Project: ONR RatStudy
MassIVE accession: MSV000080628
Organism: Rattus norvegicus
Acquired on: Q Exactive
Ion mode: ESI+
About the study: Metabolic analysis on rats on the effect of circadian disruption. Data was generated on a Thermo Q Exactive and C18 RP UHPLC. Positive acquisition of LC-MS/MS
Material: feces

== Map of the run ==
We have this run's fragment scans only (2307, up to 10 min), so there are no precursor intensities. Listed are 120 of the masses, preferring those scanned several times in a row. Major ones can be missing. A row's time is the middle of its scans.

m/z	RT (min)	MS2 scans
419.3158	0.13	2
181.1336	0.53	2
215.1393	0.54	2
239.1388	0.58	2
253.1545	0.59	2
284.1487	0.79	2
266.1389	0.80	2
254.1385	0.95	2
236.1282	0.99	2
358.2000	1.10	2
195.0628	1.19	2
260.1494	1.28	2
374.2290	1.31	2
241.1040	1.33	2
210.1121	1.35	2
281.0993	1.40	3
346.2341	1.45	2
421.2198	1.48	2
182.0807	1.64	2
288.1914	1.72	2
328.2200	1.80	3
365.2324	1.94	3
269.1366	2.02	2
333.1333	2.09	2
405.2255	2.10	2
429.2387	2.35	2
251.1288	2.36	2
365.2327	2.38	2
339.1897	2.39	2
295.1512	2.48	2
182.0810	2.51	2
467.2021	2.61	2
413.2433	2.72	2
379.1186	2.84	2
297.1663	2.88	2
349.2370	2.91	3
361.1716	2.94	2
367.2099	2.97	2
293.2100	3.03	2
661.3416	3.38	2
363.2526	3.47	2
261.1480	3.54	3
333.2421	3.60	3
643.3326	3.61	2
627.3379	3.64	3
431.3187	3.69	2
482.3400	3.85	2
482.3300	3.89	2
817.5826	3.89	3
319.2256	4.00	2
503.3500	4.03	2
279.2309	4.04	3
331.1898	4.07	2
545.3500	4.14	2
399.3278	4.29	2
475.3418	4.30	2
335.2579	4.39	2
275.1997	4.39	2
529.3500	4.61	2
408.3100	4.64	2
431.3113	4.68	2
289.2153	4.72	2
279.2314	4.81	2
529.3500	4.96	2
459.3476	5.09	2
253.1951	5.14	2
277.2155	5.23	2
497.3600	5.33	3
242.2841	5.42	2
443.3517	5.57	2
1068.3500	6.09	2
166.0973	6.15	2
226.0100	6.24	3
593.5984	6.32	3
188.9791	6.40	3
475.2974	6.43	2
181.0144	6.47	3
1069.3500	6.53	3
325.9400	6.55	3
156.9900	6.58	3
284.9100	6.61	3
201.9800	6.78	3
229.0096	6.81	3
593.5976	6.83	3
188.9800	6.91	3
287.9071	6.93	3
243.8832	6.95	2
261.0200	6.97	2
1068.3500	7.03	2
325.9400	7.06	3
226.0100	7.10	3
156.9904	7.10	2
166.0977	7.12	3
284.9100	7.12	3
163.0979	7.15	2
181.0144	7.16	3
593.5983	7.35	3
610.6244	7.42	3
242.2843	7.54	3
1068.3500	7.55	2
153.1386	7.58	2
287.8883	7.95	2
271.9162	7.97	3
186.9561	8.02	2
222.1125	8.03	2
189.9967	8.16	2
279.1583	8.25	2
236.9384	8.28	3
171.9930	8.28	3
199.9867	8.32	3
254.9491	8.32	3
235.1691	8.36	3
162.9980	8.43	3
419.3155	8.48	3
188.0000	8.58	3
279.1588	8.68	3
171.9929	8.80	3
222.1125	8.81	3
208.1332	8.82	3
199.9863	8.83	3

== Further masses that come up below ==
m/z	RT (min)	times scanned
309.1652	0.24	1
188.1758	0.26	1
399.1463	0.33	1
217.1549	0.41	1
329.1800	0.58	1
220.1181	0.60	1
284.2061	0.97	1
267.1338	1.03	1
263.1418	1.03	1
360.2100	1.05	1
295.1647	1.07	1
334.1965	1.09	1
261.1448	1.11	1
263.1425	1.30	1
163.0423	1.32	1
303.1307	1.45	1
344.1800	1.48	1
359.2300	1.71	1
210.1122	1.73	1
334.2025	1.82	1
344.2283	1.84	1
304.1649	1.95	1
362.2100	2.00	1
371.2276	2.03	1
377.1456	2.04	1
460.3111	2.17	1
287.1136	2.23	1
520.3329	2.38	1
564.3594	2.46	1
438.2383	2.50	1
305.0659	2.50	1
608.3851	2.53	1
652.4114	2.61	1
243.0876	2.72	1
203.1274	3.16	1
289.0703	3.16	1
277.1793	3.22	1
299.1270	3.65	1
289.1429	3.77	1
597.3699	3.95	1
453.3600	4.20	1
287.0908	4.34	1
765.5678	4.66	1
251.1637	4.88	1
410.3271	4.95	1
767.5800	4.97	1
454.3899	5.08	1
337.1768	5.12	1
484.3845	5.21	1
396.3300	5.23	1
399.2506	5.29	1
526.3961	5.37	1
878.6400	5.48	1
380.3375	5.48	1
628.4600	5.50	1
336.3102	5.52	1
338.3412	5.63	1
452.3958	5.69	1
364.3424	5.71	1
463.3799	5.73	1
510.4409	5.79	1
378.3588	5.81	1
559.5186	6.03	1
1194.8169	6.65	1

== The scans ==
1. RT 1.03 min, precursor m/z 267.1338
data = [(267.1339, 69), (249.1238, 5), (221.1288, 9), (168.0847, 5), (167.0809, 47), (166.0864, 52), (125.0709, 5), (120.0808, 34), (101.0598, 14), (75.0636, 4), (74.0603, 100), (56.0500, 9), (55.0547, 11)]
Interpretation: Level 3: C13H18N2O4 | [M+H]+ | H-Thr-Phe-OH or isomer | C(C)(O)C(N)C(=O)NC(Cc1ccccc1)C(=O)O.
Peak formulas, by exact mass: 56.0500 C3H6N+; 74.0603 C3H8NO+; 120.0808 C8H10N+; 166.0864 C9H12NO2+; 221.1288 C12H17N2O2+ loss of CH2O2; 249.1238 C13H17N2O3+ loss of H2O; 267.1339 precursor

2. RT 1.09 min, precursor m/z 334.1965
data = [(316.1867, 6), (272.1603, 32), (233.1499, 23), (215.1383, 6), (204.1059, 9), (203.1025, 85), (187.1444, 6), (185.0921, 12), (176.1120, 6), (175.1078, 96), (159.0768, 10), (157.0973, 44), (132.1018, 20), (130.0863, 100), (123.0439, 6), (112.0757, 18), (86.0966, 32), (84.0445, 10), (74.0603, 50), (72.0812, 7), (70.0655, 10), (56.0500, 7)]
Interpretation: Tentatively Thr-Thr-Leu, CC(C)CC(NC(=O)C(NC(=O)C(N)C(C)O)C(C)O)C(=O)O or a related isomer (C14H27N3O6, [M+H]+). Class: Polypeptides.
Peak formulas, by exact mass: 56.0500 C3H6N+; 70.0655 C4H8N+; 72.0812 C4H10N+; 74.0603 C3H8NO+; 84.0445 C4H6NO+; 86.0966 C5H12N+; 112.0757 C6H10NO+; 123.0439 C7H7O2+; 130.0863 C6H12NO2+; 132.1018 C6H14NO2+; 157.0973 C7H13N2O2+; 159.0768 C6H11N2O3+; 175.1078 C7H15N2O3+; 185.0921 C8H13N2O3+; 187.1444 C9H19N2O2+; 203.1025 C8H15N2O4+; 215.1383 C10H19N2O3+; 233.1499 C10H21N2O4+; 272.1603 C12H22N3O4+ loss of C2H6O2; 316.1867 C14H26N3O5+ loss of H2O
Structure candidates for C14H27N3O6 [M+H]+, most likely first: Thr-Thr-Leu, CC(C)CC(NC(=O)C(NC(=O)C(N)C(C)O)C(C)O)C(=O)O (0.15); Thr-Thr-Ile, CCC(C)C(NC(=O)C(NC(=O)C(N)C(C)O)C(C)O)C(=O)O (0.11); other (0.74)

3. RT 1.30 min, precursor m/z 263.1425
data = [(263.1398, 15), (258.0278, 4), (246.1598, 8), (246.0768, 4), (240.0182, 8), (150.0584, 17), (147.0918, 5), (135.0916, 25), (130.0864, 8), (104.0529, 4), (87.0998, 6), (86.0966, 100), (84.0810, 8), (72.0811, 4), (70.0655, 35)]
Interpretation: Likely Leu-met, CSCCC(NC(=O)C(N)CC(C)C)C(=O)O or a close isomer (C11H22N2O3S, [M+H]+).
Peak formulas, by exact mass: 70.0655 C4H8N+; 72.0811 C4H10N+; 84.0810 C5H10N+; 86.0966 C5H12N+; 104.0529 C4H10NS+; 130.0864 C6H12NO2+; 135.0916 C8H11N2+; 147.0918 C9H11N2+; 150.0584 C5H12NO2S+; 263.1398 precursor
Structure candidates for C11H22N2O3S [M+H]+, most likely first: Leu-met, CSCCC(NC(=O)C(N)CC(C)C)C(=O)O (0.27); H-Ile-Met-OH, CCC(C)C(N)C(=O)NC(CCSC)C(=O)O (0.06); other (0.67)

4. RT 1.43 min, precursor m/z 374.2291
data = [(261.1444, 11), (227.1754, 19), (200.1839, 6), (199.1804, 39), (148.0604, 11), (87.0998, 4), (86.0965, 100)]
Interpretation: Tentatively Ile-Ile-Glu, CCC(C)C(N)C(=O)NC(C(=O)NC(CCC(=O)O)C(=O)O)C(C)CC or a related isomer (C17H31N3O6, [M+H]+).
Peak formulas, by exact mass: 86.0965 C5H12N+; 148.0604 C5H10NO4+; 199.1804 C11H23N2O+; 227.1754 C12H23N2O2+; 261.1444 C11H21N2O5+
Structure candidates for C17H31N3O6 [M+H]+, most likely first: Ile-Ile-Glu, CCC(C)C(N)C(=O)NC(C(=O)NC(CCC(=O)O)C(=O)O)C(C)CC (0.17); Leu-Leu-Glu, CC(C)CC(N)C(=O)NC(CC(C)C)C(=O)NC(CCC(=O)O)C(=O)O (0.10); Ile-Leu-Glu, CCC(C)C(N)C(=O)NC(CC(C)C)C(=O)NC(CCC(=O)O)C(=O)O (0.07); Leu-Ile-Glu, CCC(C)C(NC(=O)C(N)CC(C)C)C(=O)NC(CCC(=O)O)C(=O)O (0.05); other (0.61)

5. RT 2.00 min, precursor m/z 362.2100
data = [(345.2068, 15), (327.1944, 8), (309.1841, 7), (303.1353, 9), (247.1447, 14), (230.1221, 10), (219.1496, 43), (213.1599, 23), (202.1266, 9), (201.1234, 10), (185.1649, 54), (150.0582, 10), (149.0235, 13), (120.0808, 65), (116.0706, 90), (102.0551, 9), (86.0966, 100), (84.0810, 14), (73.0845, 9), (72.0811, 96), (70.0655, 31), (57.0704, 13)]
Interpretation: Tentatively Val-Phe-Pro, CC(C)C(N)C(=O)NC(Cc1ccccc1)C(=O)N1CCCC1C(=O)O or a related isomer (C19H27N3O4, [M+H]+).
Peak formulas, by exact mass: 57.0704 C4H9+; 70.0655 C4H8N+; 72.0811 C4H10N+; 84.0810 C5H10N+; 86.0966 C5H12N+; 102.0551 C4H8NO2+; 116.0706 C5H10NO2+; 120.0808 C8H10N+; 149.0235 C8H5O3+; 185.1649 C10H21N2O+; 201.1234 C9H17N2O3+; 213.1599 C11H21N2O2+; 219.1496 C13H19N2O+; 247.1447 C14H19N2O2+; 303.1353 C16H19N2O4+ loss of C3H9N; 345.2068 C19H27N3O3+•
Structure candidates for C19H27N3O4 [M+H]+, most likely first: Val-Phe-Pro, CC(C)C(N)C(=O)NC(Cc1ccccc1)C(=O)N1CCCC1C(=O)O (0.43); other (0.57)

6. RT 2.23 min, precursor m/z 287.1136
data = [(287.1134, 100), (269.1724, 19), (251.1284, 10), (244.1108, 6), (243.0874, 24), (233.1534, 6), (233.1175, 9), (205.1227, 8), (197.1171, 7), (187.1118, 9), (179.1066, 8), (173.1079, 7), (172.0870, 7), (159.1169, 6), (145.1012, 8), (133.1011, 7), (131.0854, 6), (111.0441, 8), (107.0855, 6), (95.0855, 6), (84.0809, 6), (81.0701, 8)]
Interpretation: Tentatively 10-(2-hydroxyethyl)-7,8-dimethylbenzo[g]pteridine-2,4-dione, Cc1cc2nc3c(=O)[nH]c(=O)nc-3n(CCO)c2cc1C (C14H14N4O3, [M+H]+).
Peak formulas, by exact mass: 81.0701 C6H9+; 84.0809 C5H10N+; 95.0855 C7H11+; 107.0855 C8H11+; 111.0441 C6H7O2+; 131.0854 C10H11+; 133.1011 C10H13+; 145.1012 C11H13+; 159.1169 C12H15+; 172.0870 C10H10N3+; 173.1079 C11H13N2+; 233.1175 C12H15N3O2+•; 243.0874 C12H11N4O2+ loss of C2H4O; 287.1134 precursor
Structure candidates for C14H14N4O3 [M+H]+, most likely first: 10-(2-hydroxyethyl)-7,8-dimethylbenzo[g]pteridine-2,4-dione, Cc1cc2nc3c(=O)[nH]c(=O)nc-3n(CCO)c2cc1C (0.68); other (0.32)

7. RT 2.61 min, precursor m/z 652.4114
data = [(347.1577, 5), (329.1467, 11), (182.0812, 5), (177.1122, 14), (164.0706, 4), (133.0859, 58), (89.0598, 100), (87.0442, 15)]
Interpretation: Formula C28H58O15, ion [M+NH4]+. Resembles HO-PEG14-OH (OCCOCCOCCOCCOCCOCCOCCOCCOCCOCCOCCOCCOCCOCCO) but not peak for peak; possibly an isomer.
Peak formulas, by exact mass: 87.0442 C4H7O2+; 89.0598 C4H9O2+; 133.0859 C6H13O3+; 177.1122 C8H17O4+

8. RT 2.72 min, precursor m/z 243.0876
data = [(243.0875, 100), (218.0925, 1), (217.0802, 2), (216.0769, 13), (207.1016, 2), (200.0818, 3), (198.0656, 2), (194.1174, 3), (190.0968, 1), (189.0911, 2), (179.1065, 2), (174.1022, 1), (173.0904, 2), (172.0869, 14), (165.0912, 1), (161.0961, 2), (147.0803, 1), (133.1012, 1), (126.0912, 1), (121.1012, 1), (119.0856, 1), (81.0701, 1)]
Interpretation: Level 3: C12H10N4O2 | [M+H]+ | lumichrome or isomer | Cc1cc2nc3[nH]c(=O)[nH]c(=O)c3nc2cc1C.
Peak formulas, by exact mass: 172.0869 C10H10N3+ loss of C2HNO2; 198.0656 C11H8N3O+ loss of CH3NO; 200.0818 C11H10N3O+ loss of HNCO; 216.0769 C11H10N3O2+ loss of HCN; 243.0875 precursor

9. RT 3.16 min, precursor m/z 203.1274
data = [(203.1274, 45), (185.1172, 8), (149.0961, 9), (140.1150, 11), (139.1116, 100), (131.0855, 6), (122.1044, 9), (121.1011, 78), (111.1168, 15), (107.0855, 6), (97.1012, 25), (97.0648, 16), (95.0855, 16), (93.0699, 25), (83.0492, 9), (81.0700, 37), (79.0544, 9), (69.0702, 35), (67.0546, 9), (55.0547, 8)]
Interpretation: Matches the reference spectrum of Sebacic acid. Formula C10H18O4, ion [M+H]+, structure O=C(O)CCCCCCCCC(=O)O. Lipid shorthand: FA 10:1;O2.
Peak formulas, by exact mass: 55.0547 C4H7+; 67.0546 C5H7+; 69.0702 C5H9+; 79.0544 C6H7+; 81.0700 C6H9+; 83.0492 C5H7O+; 93.0699 C7H9+; 95.0855 C7H11+; 97.0648 C6H9O+; 97.1012 C7H13+; 107.0855 C8H11+; 111.1168 C8H15+ loss of C2H4O4; 131.0855 C10H11+; 139.1116 C9H15O+ loss of CH2O2 + H2O; 149.0961 C10H13O+ loss of 3 H2O; 203.1274 precursor

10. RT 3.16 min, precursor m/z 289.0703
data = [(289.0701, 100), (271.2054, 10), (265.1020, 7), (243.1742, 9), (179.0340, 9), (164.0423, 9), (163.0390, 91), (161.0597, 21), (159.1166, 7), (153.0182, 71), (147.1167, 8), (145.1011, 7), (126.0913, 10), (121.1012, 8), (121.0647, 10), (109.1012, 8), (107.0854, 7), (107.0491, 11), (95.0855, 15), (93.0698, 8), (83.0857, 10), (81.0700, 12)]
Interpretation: Tentatively Eriodictyol, O=C1CC(c2ccc(O)c(O)c2)Oc2cc(O)cc(O)c21 or a related isomer (C15H12O6, [M+H]+).
Peak formulas, by exact mass: 93.0698 C7H9+; 107.0491 C7H7O+; 121.0647 C8H9O+; 153.0182 C7H5O4+; 161.0597 C10H9O2+; 163.0390 C9H7O3+; 179.0340 C9H7O4+; 289.0701 precursor
Structure candidates for C15H12O6 [M+H]+, most likely first: Eriodictyol, O=C1CC(c2ccc(O)c(O)c2)Oc2cc(O)cc(O)c21 (0.35); 2',3,4,4',6'-pentahydroxychalcone, O=C(C=Cc1ccc(O)c(O)c1)c1c(O)cc(O)cc1O (0.20); Okanin, O=C(C=Cc1ccc(O)c(O)c1)c1ccc(O)c(O)c1O (0.06); other (0.39)

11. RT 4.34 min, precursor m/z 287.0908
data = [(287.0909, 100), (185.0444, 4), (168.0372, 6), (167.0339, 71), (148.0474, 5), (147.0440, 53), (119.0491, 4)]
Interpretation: [M+H]+, C16H14O5, O=C1CC(c2ccc(O)cc2)Oc2cc(OC)cc(O)c21, Sakuranetin [level 2].
Peak formulas, by exact mass: 119.0491 C8H7O+; 147.0440 C9H7O2+; 167.0339 C8H7O4+; 287.0909 precursor

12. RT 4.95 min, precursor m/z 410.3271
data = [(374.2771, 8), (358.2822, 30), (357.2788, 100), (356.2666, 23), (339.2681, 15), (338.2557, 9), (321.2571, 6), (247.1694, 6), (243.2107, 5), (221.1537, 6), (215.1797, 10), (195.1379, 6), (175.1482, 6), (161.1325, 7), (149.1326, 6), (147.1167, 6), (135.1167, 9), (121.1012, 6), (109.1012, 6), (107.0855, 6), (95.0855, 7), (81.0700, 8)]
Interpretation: Putatively Deoxycholic acid (C24H40O4, [M+NH4]+): CC(CCC(=O)O)C1CCC2C3CCC4CC(O)CCC4(C)C3CC(O)C12C Alternative with the same formula: ChenoDeoxyCholic acid (CC(CCC(=O)O)C1CCC2C3C(O)CC4CC(O)CCC4(C)C3CCC12C).
Peak formulas, by exact mass: 81.0700 C6H9+; 95.0855 C7H11+; 107.0855 C8H11+; 109.1012 C8H13+; 135.1167 C10H15+; 147.1167 C11H15+; 149.1326 C11H17+; 161.1325 C12H17+; 175.1482 C13H19+; 195.1379 C12H19O2+; 215.1797 C16H23+; 221.1537 C14H21O2+; 321.2571 C24H33+; 339.2681 C24H35O+; 357.2788 C24H37O2+ loss of 2 H2O + NH3

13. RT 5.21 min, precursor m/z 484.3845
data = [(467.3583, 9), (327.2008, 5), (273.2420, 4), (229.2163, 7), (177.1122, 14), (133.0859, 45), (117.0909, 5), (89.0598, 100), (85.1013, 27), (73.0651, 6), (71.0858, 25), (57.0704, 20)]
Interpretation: Tentatively CCCCCCCCCCOCCOCCOCCOCCOCCOCCOCCO or a related isomer (C24H50O8, [M+NH4]+). Class: Organooxygen compounds.
Peak formulas, by exact mass: 57.0704 C4H9+; 71.0858 C5H11+; 73.0651 C4H9O+; 85.1013 C6H13+; 89.0598 C4H9O2+; 117.0909 C6H13O2+; 133.0859 C6H13O3+; 177.1122 C8H17O4+; 229.2163 C14H29O2+; 327.2008 C14H31O8+; 467.3583 C24H51O8+ loss of NH3

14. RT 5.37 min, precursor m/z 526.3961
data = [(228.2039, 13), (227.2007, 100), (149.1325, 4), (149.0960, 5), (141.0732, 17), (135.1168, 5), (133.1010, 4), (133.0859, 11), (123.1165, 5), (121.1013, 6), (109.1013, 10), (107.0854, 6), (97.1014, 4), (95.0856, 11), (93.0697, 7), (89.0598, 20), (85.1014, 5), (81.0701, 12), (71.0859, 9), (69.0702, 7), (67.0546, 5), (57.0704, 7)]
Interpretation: Tentatively CCCCCCCCCCCC(=O)OCCOCCOCCOCCOCCOCCOCCO or a related isomer (C26H52O9, [M+NH4]+). This scan alone may not settle the call.
Peak formulas, by exact mass: 57.0704 C4H9+; 67.0546 C5H7+; 69.0702 C5H9+; 71.0859 C5H11+; 81.0701 C6H9+; 85.1014 C6H13+; 89.0598 C4H9O2+; 93.0697 C7H9+; 95.0856 C7H11+; 97.1014 C7H13+; 107.0854 C8H11+; 109.1013 C8H13+; 123.1165 C9H15+; 133.0859 C6H13O3+; 133.1010 C10H13+; 135.1168 C10H15+; 149.0960 C10H13O+; 149.1325 C11H17+; 227.2007 C14H27O2+

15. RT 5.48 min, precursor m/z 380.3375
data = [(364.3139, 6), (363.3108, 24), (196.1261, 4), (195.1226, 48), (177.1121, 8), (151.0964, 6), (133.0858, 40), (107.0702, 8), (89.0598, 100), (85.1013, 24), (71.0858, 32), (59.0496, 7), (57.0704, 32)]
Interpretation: Likely 3,6,9,12-Tetraoxatetracosan-1-ol, CCCCCCCCCCCCOCCOCCOCCOCCO or a close isomer (C20H42O5, [M+NH4]+). Class: Organooxygen compounds.
Peak formulas, by exact mass: 57.0704 C4H9+; 59.0496 C3H7O+; 71.0858 C5H11+; 85.1013 C6H13+; 107.0702 C4H11O3+; 151.0964 C6H15O4+; 195.1226 C8H19O5+; 363.3108 C20H43O5+ loss of NH3

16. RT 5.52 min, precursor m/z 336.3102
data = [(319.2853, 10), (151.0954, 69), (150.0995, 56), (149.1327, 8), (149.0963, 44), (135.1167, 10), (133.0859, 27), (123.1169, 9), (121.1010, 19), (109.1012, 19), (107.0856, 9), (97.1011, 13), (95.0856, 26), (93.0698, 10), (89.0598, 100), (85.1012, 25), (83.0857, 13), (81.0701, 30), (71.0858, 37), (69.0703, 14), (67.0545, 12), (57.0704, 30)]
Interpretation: Likely Triethylene Glycol Monododecyl Ether, CCCCCCCCCCCCOCCOCCOCCO or a close isomer (C18H38O4, [M+NH4]+). Class: Organooxygen compounds.
Peak formulas, by exact mass: 57.0704 C4H9+; 67.0545 C5H7+; 69.0703 C5H9+; 71.0858 C5H11+; 81.0701 C6H9+; 83.0857 C6H11+; 85.1012 C6H13+; 93.0698 C7H9+; 95.0856 C7H11+; 97.1011 C7H13+; 107.0856 C8H11+; 109.1012 C8H13+; 123.1169 C9H15+; 135.1167 C10H15+; 149.1327 C11H17+; 151.0954 C6H15O4+; 319.2853 C18H39O4+ loss of NH3

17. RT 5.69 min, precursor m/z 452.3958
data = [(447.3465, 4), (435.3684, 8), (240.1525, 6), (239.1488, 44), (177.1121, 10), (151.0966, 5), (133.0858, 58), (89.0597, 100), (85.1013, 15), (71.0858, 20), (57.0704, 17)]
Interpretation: Tentatively CCCCCCCCCCCCCCOCCOCCOCCOCCOCCO or a related isomer (C24H50O6, [M+NH4]+). Class: Organooxygen compounds.
Peak formulas, by exact mass: 57.0704 C4H9+; 71.0858 C5H11+; 85.1013 C6H13+; 151.0966 C6H15O4+; 239.1488 C10H23O6+; 435.3684 C24H51O6+ loss of NH3

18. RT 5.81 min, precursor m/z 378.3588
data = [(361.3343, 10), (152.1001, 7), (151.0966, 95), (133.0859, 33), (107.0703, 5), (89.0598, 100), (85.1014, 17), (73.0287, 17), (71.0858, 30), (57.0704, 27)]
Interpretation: Tentatively 2-[2-(2-pentadecoxyethoxy)ethoxy]ethanol, CCCCCCCCCCCCCCCOCCOCCOCCO or a related isomer (C21H44O4, [M+NH4]+). Class: Organooxygen compounds.
Peak formulas, by exact mass: 57.0704 C4H9+; 71.0858 C5H11+; 73.0287 C3H5O2+; 85.1014 C6H13+; 107.0703 C4H11O3+; 151.0966 C6H15O4+

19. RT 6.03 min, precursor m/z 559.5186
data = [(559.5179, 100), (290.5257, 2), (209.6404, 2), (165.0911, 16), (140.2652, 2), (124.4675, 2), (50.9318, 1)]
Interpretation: Tentatively N-[2-(hexadecanoylamino)ethyl]hexadecanamide, CCCCCCCCCCCCCCCC(=O)NCCNC(=O)CCCCCCCCCCCCCCC or a related isomer (C34H68N2O2, [M+Na]+). Class: Fatty Acyls. This ion alone may not settle the call.
Peak formulas, by exact mass: 165.0911 C10H13O2+; 559.5179 precursor

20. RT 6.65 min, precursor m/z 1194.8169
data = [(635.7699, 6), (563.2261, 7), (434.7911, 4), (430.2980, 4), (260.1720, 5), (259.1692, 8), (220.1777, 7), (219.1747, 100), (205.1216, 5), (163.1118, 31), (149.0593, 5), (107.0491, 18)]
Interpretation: [M+NH4]+ of C73H108O12, probably Antioxidant 1010, CC(C)(C)c1cc(CCC(=O)OCC(COC(=O)CCc2cc(C(C)(C)C)c(O)c(C(C)(C)C)c2)(COC(=O)CCc2cc(C(C)(C)C)c(O)c(C(C)(C)C)c2)COC(=O)CCc2cc(C(C)(C)C)c(O)c(C(C)(C)C)c2)cc(C(C)(C)C)c1O.
Peak formulas, by exact mass: 107.0491 C7H7O+ hydroxybenzyl; 149.0593 C9H9O2+; 163.1118 C11H15O+; 205.1216 C13H17O2+; 219.1747 C15H23O+; 259.1692 C17H23O2+; 430.2980 C26H40NO4+
Structure candidates for C73H108O12 [M+NH4]+, most likely first: Antioxidant 1010, CC(C)(C)c1cc(CCC(=O)OCC(COC(=O)CCc2cc(C(C)(C)C)c(O)c(C(C)(C)C)c2)(COC(=O)CCc2cc(C(C)(C)C)c(O)c(C(C)(C)C)c2)COC(=O)CCc2cc(C(C)(C)C)c(O)c(C(C)(C)C)c2)cc(C(C)(C)C)c1O (0.90); other (0.10)

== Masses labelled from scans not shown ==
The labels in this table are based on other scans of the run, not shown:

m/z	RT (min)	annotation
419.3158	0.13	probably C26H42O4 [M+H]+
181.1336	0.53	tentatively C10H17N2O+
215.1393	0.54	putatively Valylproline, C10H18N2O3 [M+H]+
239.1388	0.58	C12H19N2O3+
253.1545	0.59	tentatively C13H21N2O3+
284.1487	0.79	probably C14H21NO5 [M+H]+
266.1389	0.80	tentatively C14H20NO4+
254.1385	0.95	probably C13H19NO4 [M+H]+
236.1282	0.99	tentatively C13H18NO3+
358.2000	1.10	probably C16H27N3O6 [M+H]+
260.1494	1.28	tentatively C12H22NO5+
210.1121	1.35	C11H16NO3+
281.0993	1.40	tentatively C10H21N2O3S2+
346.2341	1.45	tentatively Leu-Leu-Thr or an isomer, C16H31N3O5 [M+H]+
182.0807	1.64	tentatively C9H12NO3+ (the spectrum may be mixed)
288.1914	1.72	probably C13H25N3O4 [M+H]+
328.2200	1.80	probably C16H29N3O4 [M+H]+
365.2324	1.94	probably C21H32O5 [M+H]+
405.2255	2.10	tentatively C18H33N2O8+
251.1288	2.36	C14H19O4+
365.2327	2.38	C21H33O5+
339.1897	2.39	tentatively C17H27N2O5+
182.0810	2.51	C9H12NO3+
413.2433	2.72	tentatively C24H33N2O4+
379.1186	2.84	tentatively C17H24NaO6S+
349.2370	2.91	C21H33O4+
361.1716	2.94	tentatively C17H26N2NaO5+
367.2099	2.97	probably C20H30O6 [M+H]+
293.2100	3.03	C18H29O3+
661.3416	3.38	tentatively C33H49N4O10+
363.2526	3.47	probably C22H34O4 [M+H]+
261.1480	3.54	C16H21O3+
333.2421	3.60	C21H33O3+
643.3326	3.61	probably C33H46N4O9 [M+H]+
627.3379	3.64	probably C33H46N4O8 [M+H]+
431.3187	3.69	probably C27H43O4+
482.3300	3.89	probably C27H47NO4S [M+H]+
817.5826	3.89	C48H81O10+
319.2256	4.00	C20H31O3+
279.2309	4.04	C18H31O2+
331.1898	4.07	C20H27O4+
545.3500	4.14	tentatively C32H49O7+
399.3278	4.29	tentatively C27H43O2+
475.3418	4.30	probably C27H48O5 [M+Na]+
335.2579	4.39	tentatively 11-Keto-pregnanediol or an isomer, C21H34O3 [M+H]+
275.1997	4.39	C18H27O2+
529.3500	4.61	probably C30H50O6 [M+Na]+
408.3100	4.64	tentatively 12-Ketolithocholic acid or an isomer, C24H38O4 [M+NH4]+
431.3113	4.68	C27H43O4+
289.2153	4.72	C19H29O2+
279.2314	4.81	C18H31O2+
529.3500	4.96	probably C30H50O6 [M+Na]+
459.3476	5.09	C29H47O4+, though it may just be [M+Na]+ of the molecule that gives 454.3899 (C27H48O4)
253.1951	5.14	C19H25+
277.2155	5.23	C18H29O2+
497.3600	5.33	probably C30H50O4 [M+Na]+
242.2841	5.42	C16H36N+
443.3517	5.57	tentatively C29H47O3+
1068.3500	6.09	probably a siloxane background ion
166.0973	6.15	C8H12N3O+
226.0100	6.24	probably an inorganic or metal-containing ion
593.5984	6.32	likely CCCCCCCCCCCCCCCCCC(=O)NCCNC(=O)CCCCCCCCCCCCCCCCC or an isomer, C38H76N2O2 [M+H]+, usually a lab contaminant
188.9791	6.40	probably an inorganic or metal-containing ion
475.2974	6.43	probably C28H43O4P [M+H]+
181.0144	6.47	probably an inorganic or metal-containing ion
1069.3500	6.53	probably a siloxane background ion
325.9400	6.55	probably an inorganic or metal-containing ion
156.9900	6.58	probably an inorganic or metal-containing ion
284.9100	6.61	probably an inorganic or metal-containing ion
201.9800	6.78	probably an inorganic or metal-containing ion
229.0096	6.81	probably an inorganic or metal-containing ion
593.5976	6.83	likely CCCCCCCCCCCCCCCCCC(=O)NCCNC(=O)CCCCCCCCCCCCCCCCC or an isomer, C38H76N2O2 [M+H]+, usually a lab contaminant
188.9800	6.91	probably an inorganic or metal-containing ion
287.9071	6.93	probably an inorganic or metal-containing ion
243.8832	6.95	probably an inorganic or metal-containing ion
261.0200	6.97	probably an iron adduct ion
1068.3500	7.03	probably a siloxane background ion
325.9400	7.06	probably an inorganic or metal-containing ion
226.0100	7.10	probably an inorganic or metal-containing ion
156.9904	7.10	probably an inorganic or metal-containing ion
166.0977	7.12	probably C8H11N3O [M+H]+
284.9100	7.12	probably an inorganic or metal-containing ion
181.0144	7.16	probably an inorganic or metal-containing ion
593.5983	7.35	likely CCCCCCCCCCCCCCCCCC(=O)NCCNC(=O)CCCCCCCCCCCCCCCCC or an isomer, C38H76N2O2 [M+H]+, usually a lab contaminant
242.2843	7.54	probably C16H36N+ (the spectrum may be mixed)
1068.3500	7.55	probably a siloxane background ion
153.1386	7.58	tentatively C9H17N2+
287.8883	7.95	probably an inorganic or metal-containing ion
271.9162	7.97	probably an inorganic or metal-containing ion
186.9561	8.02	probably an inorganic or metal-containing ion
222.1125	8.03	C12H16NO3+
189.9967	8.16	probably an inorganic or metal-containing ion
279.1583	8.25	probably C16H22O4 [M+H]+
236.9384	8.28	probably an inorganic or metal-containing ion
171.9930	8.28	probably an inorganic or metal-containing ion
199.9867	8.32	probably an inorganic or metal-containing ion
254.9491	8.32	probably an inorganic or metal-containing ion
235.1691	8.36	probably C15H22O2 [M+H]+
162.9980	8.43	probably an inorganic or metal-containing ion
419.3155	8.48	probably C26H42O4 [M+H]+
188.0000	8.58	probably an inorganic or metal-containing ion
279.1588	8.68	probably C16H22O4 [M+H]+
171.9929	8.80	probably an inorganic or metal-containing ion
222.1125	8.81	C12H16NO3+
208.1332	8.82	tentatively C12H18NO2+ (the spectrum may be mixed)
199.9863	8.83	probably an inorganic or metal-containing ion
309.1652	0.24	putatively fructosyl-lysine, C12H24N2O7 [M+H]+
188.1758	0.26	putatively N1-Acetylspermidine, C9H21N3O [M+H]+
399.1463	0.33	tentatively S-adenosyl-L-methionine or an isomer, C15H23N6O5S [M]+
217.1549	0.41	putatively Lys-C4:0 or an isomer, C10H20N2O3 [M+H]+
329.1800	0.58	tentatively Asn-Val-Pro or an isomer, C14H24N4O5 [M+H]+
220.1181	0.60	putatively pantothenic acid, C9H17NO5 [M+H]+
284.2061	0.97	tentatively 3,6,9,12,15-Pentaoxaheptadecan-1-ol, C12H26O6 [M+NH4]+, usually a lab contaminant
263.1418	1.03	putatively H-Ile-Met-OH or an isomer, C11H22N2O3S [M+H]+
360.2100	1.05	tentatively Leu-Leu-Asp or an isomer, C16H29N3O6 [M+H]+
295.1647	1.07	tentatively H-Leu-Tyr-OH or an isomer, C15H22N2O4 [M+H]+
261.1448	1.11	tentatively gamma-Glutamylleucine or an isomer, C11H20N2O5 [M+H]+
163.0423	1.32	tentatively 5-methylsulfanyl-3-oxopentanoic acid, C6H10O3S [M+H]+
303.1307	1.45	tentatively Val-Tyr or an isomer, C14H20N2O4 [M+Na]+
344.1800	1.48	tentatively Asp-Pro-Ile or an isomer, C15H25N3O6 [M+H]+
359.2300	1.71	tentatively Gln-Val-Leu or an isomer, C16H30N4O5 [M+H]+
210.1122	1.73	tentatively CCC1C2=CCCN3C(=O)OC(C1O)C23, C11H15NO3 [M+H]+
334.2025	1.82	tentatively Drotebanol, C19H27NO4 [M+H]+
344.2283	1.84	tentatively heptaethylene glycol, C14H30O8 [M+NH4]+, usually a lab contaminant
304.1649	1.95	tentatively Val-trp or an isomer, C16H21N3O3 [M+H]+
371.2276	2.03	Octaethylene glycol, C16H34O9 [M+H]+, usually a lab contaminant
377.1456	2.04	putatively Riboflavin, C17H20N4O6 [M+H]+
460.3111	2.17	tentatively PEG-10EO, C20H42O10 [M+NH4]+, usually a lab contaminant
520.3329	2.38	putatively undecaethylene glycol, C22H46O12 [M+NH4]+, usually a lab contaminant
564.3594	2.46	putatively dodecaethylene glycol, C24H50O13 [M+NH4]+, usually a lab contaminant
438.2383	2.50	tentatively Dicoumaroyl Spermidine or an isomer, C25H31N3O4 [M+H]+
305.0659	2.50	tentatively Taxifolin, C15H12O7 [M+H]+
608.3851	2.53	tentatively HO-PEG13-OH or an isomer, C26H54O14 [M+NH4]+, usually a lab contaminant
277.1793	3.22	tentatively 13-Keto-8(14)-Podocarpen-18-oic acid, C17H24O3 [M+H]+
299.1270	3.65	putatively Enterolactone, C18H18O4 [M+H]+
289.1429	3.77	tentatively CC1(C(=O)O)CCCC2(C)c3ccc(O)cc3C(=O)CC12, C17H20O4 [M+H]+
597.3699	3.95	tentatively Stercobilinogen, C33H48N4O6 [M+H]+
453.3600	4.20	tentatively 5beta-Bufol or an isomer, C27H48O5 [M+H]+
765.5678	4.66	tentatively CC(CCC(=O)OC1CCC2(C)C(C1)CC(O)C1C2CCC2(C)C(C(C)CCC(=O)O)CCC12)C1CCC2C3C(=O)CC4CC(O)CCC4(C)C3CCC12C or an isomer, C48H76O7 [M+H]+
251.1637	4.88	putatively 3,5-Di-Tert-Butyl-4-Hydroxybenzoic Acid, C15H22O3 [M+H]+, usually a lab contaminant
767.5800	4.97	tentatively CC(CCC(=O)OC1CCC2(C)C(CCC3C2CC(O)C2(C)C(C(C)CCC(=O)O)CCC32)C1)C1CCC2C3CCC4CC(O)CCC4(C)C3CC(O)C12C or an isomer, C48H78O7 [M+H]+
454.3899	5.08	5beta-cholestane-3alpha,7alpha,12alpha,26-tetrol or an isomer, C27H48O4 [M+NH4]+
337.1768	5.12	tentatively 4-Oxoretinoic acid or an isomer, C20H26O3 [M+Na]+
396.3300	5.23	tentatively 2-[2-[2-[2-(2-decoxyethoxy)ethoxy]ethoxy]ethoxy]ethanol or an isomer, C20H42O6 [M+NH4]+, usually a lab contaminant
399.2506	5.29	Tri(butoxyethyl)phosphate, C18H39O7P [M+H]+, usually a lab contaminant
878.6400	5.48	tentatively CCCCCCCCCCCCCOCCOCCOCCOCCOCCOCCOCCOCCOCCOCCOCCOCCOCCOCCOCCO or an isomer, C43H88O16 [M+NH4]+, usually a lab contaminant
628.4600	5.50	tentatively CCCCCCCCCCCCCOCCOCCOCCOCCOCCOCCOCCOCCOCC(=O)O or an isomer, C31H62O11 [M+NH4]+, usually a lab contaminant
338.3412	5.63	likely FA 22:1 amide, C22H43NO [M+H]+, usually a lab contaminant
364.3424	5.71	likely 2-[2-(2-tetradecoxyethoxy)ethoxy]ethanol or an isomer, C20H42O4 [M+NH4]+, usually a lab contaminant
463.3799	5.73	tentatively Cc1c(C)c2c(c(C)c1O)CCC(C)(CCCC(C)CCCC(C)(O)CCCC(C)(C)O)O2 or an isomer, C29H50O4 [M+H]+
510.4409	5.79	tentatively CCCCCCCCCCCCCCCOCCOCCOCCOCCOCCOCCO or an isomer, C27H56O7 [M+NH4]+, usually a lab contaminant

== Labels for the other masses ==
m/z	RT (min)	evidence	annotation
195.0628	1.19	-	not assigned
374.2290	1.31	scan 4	tentatively Ile-Ile-Glu or an isomer, C17H31N3O6 [M+H]+
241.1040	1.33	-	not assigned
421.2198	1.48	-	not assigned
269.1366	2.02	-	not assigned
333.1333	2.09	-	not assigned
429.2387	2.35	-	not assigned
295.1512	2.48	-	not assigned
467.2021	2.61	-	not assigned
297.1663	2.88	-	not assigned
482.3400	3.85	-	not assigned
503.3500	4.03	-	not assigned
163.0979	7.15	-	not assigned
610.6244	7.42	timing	probably [M+NH4]+ of the molecule that gives 593.5983 (C38H76N2O2), usually a lab contaminant
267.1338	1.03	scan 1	tentatively H-Thr-Phe-OH or an isomer, C13H18N2O4 [M+H]+
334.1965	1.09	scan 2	tentatively Thr-Thr-Leu or an isomer, C14H27N3O6 [M+H]+
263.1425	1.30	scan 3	likely Leu-met or an isomer, C11H22N2O3S [M+H]+
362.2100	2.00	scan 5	tentatively Val-Phe-Pro or an isomer, C19H27N3O4 [M+H]+
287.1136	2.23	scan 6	tentatively 10-(2-hydroxyethyl)-7,8-dimethylbenzo[g]pteridine-2,4-dione, C14H14N4O3 [M+H]+
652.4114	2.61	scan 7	tentatively HO-PEG14-OH or an isomer, C28H58O15 [M+NH4]+, usually a lab contaminant
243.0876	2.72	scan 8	tentatively lumichrome or an isomer, C12H10N4O2 [M+H]+
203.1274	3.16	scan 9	putatively Sebacic acid, C10H18O4 [M+H]+
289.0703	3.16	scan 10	tentatively Eriodictyol or an isomer, C15H12O6 [M+H]+
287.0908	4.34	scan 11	putatively Sakuranetin, C16H14O5 [M+H]+
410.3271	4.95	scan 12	putatively Deoxycholic acid or an isomer, C24H40O4 [M+NH4]+
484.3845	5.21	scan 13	tentatively CCCCCCCCCCOCCOCCOCCOCCOCCOCCOCCO or an isomer, C24H50O8 [M+NH4]+, usually a lab contaminant
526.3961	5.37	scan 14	tentatively CCCCCCCCCCCC(=O)OCCOCCOCCOCCOCCOCCOCCO or an isomer, C26H52O9 [M+NH4]+, usually a lab contaminant
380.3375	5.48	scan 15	likely 3,6,9,12-Tetraoxatetracosan-1-ol or an isomer, C20H42O5 [M+NH4]+, usually a lab contaminant
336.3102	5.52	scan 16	likely Triethylene Glycol Monododecyl Ether or an isomer, C18H38O4 [M+NH4]+, usually a lab contaminant
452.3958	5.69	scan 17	tentatively CCCCCCCCCCCCCCOCCOCCOCCOCCOCCO or an isomer, C24H50O6 [M+NH4]+, usually a lab contaminant
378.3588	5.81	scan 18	tentatively 2-[2-(2-pentadecoxyethoxy)ethoxy]ethanol or an isomer, C21H44O4 [M+NH4]+, usually a lab contaminant
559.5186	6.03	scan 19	tentatively N-[2-(hexadecanoylamino)ethyl]hexadecanamide or an isomer, C34H68N2O2 [M+Na]+, usually a lab contaminant
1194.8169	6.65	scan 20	likely Antioxidant 1010, C73H108O12 [M+NH4]+, usually a lab contaminant

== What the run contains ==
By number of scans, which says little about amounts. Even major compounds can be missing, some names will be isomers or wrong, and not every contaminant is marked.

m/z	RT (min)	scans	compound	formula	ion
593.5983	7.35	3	likely CCCCCCCCCCCCCCCCCC(=O)NCCNC(=O)CCCCCCCCCCCCCCCCC or an isomer, usually a lab contaminant	C38H76N2O2	[M+H]+
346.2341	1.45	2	tentatively Leu-Leu-Thr or an isomer	C16H31N3O5	[M+H]+
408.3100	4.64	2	tentatively 12-Ketolithocholic acid or an isomer	C24H38O4	[M+NH4]+
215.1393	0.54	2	putatively Valylproline	C10H18N2O3	[M+H]+
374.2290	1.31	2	tentatively Ile-Ile-Glu or an isomer	C17H31N3O6	[M+H]+
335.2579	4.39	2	tentatively 11-Keto-pregnanediol or an isomer	C21H34O3	[M+H]+
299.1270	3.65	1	putatively Enterolactone	C18H18O4	[M+H]+
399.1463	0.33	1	tentatively S-adenosyl-L-methionine or an isomer	C15H23N6O5S	[M]+
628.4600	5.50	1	tentatively CCCCCCCCCCCCCOCCOCCOCCOCCOCCOCCOCCOCCOCC(=O)O or an isomer, usually a lab contaminant	C31H62O11	[M+NH4]+
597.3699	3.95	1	tentatively Stercobilinogen	C33H48N4O6	[M+H]+
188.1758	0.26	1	putatively N1-Acetylspermidine	C9H21N3O	[M+H]+
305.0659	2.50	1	tentatively Taxifolin	C15H12O7	[M+H]+
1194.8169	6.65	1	likely Antioxidant 1010, usually a lab contaminant	C73H108O12	[M+NH4]+
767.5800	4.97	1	tentatively CC(CCC(=O)OC1CCC2(C)C(CCC3C2CC(O)C2(C)C(C(C)CCC(=O)O)CCC32)C1)C1CCC2C3CCC4CC(O)CCC4(C)C3CC(O)C12C or an isomer	C48H78O7	[M+H]+
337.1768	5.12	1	tentatively 4-Oxoretinoic acid or an isomer	C20H26O3	[M+Na]+
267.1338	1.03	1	tentatively H-Thr-Phe-OH or an isomer	C13H18N2O4	[M+H]+
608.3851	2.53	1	tentatively HO-PEG13-OH or an isomer, usually a lab contaminant	C26H54O14	[M+NH4]+
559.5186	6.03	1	tentatively N-[2-(hexadecanoylamino)ethyl]hexadecanamide or an isomer, usually a lab contaminant	C34H68N2O2	[M+Na]+
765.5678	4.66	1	tentatively CC(CCC(=O)OC1CCC2(C)C(C1)CC(O)C1C2CCC2(C)C(C(C)CCC(=O)O)CCC12)C1CCC2C3C(=O)CC4CC(O)CCC4(C)C3CCC12C or an isomer	C48H76O7	[M+H]+
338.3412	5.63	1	likely FA 22:1 amide, usually a lab contaminant	C22H43NO	[M+H]+
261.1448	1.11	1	tentatively gamma-Glutamylleucine or an isomer	C11H20N2O5	[M+H]+
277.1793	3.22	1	tentatively 13-Keto-8(14)-Podocarpen-18-oic acid	C17H24O3	[M+H]+
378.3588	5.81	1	tentatively 2-[2-(2-pentadecoxyethoxy)ethoxy]ethanol or an isomer, usually a lab contaminant	C21H44O4	[M+NH4]+
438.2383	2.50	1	tentatively Dicoumaroyl Spermidine or an isomer	C25H31N3O4	[M+H]+
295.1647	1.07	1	tentatively H-Leu-Tyr-OH or an isomer	C15H22N2O4	[M+H]+
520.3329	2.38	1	putatively undecaethylene glycol, usually a lab contaminant	C22H46O12	[M+NH4]+
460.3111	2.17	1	tentatively PEG-10EO, usually a lab contaminant	C20H42O10	[M+NH4]+
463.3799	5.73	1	tentatively Cc1c(C)c2c(c(C)c1O)CCC(C)(CCCC(C)CCCC(C)(O)CCCC(C)(C)O)O2 or an isomer	C29H50O4	[M+H]+
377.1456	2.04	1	putatively Riboflavin	C17H20N4O6	[M+H]+
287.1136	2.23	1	tentatively 10-(2-hydroxyethyl)-7,8-dimethylbenzo[g]pteridine-2,4-dione	C14H14N4O3	[M+H]+
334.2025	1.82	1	tentatively Drotebanol	C19H27NO4	[M+H]+
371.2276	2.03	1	Octaethylene glycol, usually a lab contaminant	C16H34O9	[M+H]+
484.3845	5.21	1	tentatively CCCCCCCCCCOCCOCCOCCOCCOCCOCCOCCO or an isomer, usually a lab contaminant	C24H50O8	[M+NH4]+
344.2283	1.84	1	tentatively heptaethylene glycol, usually a lab contaminant	C14H30O8	[M+NH4]+
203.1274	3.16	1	putatively Sebacic acid	C10H18O4	[M+H]+
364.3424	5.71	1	likely 2-[2-(2-tetradecoxyethoxy)ethoxy]ethanol or an isomer, usually a lab contaminant	C20H42O4	[M+NH4]+
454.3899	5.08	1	5beta-cholestane-3alpha,7alpha,12alpha,26-tetrol or an isomer	C27H48O4	[M+NH4]+
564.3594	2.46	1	putatively dodecaethylene glycol, usually a lab contaminant	C24H50O13	[M+NH4]+
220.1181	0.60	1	putatively pantothenic acid	C9H17NO5	[M+H]+
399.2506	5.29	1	Tri(butoxyethyl)phosphate, usually a lab contaminant	C18H39O7P	[M+H]+
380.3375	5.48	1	likely 3,6,9,12-Tetraoxatetracosan-1-ol or an isomer, usually a lab contaminant	C20H42O5	[M+NH4]+
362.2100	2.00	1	tentatively Val-Phe-Pro or an isomer	C19H27N3O4	[M+H]+
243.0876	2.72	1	tentatively lumichrome or an isomer	C12H10N4O2	[M+H]+
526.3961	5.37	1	tentatively CCCCCCCCCCCC(=O)OCCOCCOCCOCCOCCOCCOCCO or an isomer, usually a lab contaminant	C26H52O9	[M+NH4]+
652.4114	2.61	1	tentatively HO-PEG14-OH or an isomer, usually a lab contaminant	C28H58O15	[M+NH4]+
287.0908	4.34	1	putatively Sakuranetin	C16H14O5	[M+H]+
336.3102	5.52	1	likely Triethylene Glycol Monododecyl Ether or an isomer, usually a lab contaminant	C18H38O4	[M+NH4]+
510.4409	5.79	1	tentatively CCCCCCCCCCCCCCCOCCOCCOCCOCCOCCOCCO or an isomer, usually a lab contaminant	C27H56O7	[M+NH4]+
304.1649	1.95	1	tentatively Val-trp or an isomer	C16H21N3O3	[M+H]+
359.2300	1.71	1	tentatively Gln-Val-Leu or an isomer	C16H30N4O5	[M+H]+
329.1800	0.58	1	tentatively Asn-Val-Pro or an isomer	C14H24N4O5	[M+H]+
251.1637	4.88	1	putatively 3,5-Di-Tert-Butyl-4-Hydroxybenzoic Acid, usually a lab contaminant	C15H22O3	[M+H]+
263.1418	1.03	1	putatively H-Ile-Met-OH or an isomer	C11H22N2O3S	[M+H]+
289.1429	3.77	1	tentatively CC1(C(=O)O)CCCC2(C)c3ccc(O)cc3C(=O)CC12	C17H20O4	[M+H]+
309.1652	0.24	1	putatively fructosyl-lysine	C12H24N2O7	[M+H]+
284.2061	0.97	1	tentatively 3,6,9,12,15-Pentaoxaheptadecan-1-ol, usually a lab contaminant	C12H26O6	[M+NH4]+
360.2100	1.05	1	tentatively Leu-Leu-Asp or an isomer	C16H29N3O6	[M+H]+
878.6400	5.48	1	tentatively CCCCCCCCCCCCCOCCOCCOCCOCCOCCOCCOCCOCCOCCOCCOCCOCCOCCOCCOCCO or an isomer, usually a lab contaminant	C43H88O16	[M+NH4]+
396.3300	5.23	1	tentatively 2-[2-[2-[2-(2-decoxyethoxy)ethoxy]ethoxy]ethoxy]ethanol or an isomer, usually a lab contaminant	C20H42O6	[M+NH4]+
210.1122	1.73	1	tentatively CCC1C2=CCCN3C(=O)OC(C1O)C23	C11H15NO3	[M+H]+
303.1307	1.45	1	tentatively Val-Tyr or an isomer	C14H20N2O4	[M+Na]+
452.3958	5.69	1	tentatively CCCCCCCCCCCCCCOCCOCCOCCOCCOCCO or an isomer, usually a lab contaminant	C24H50O6	[M+NH4]+
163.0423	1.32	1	tentatively 5-methylsulfanyl-3-oxopentanoic acid	C6H10O3S	[M+H]+
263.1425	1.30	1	likely Leu-met or an isomer	C11H22N2O3S	[M+H]+
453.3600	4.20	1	tentatively 5beta-Bufol or an isomer	C27H48O5	[M+H]+
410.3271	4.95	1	putatively Deoxycholic acid or an isomer	C24H40O4	[M+NH4]+
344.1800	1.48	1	tentatively Asp-Pro-Ile or an isomer	C15H25N3O6	[M+H]+
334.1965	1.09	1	tentatively Thr-Thr-Leu or an isomer	C14H27N3O6	[M+H]+
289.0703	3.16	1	tentatively Eriodictyol or an isomer	C15H12O6	[M+H]+
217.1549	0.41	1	putatively Lys-C4:0 or an isomer	C10H20N2O3	[M+H]+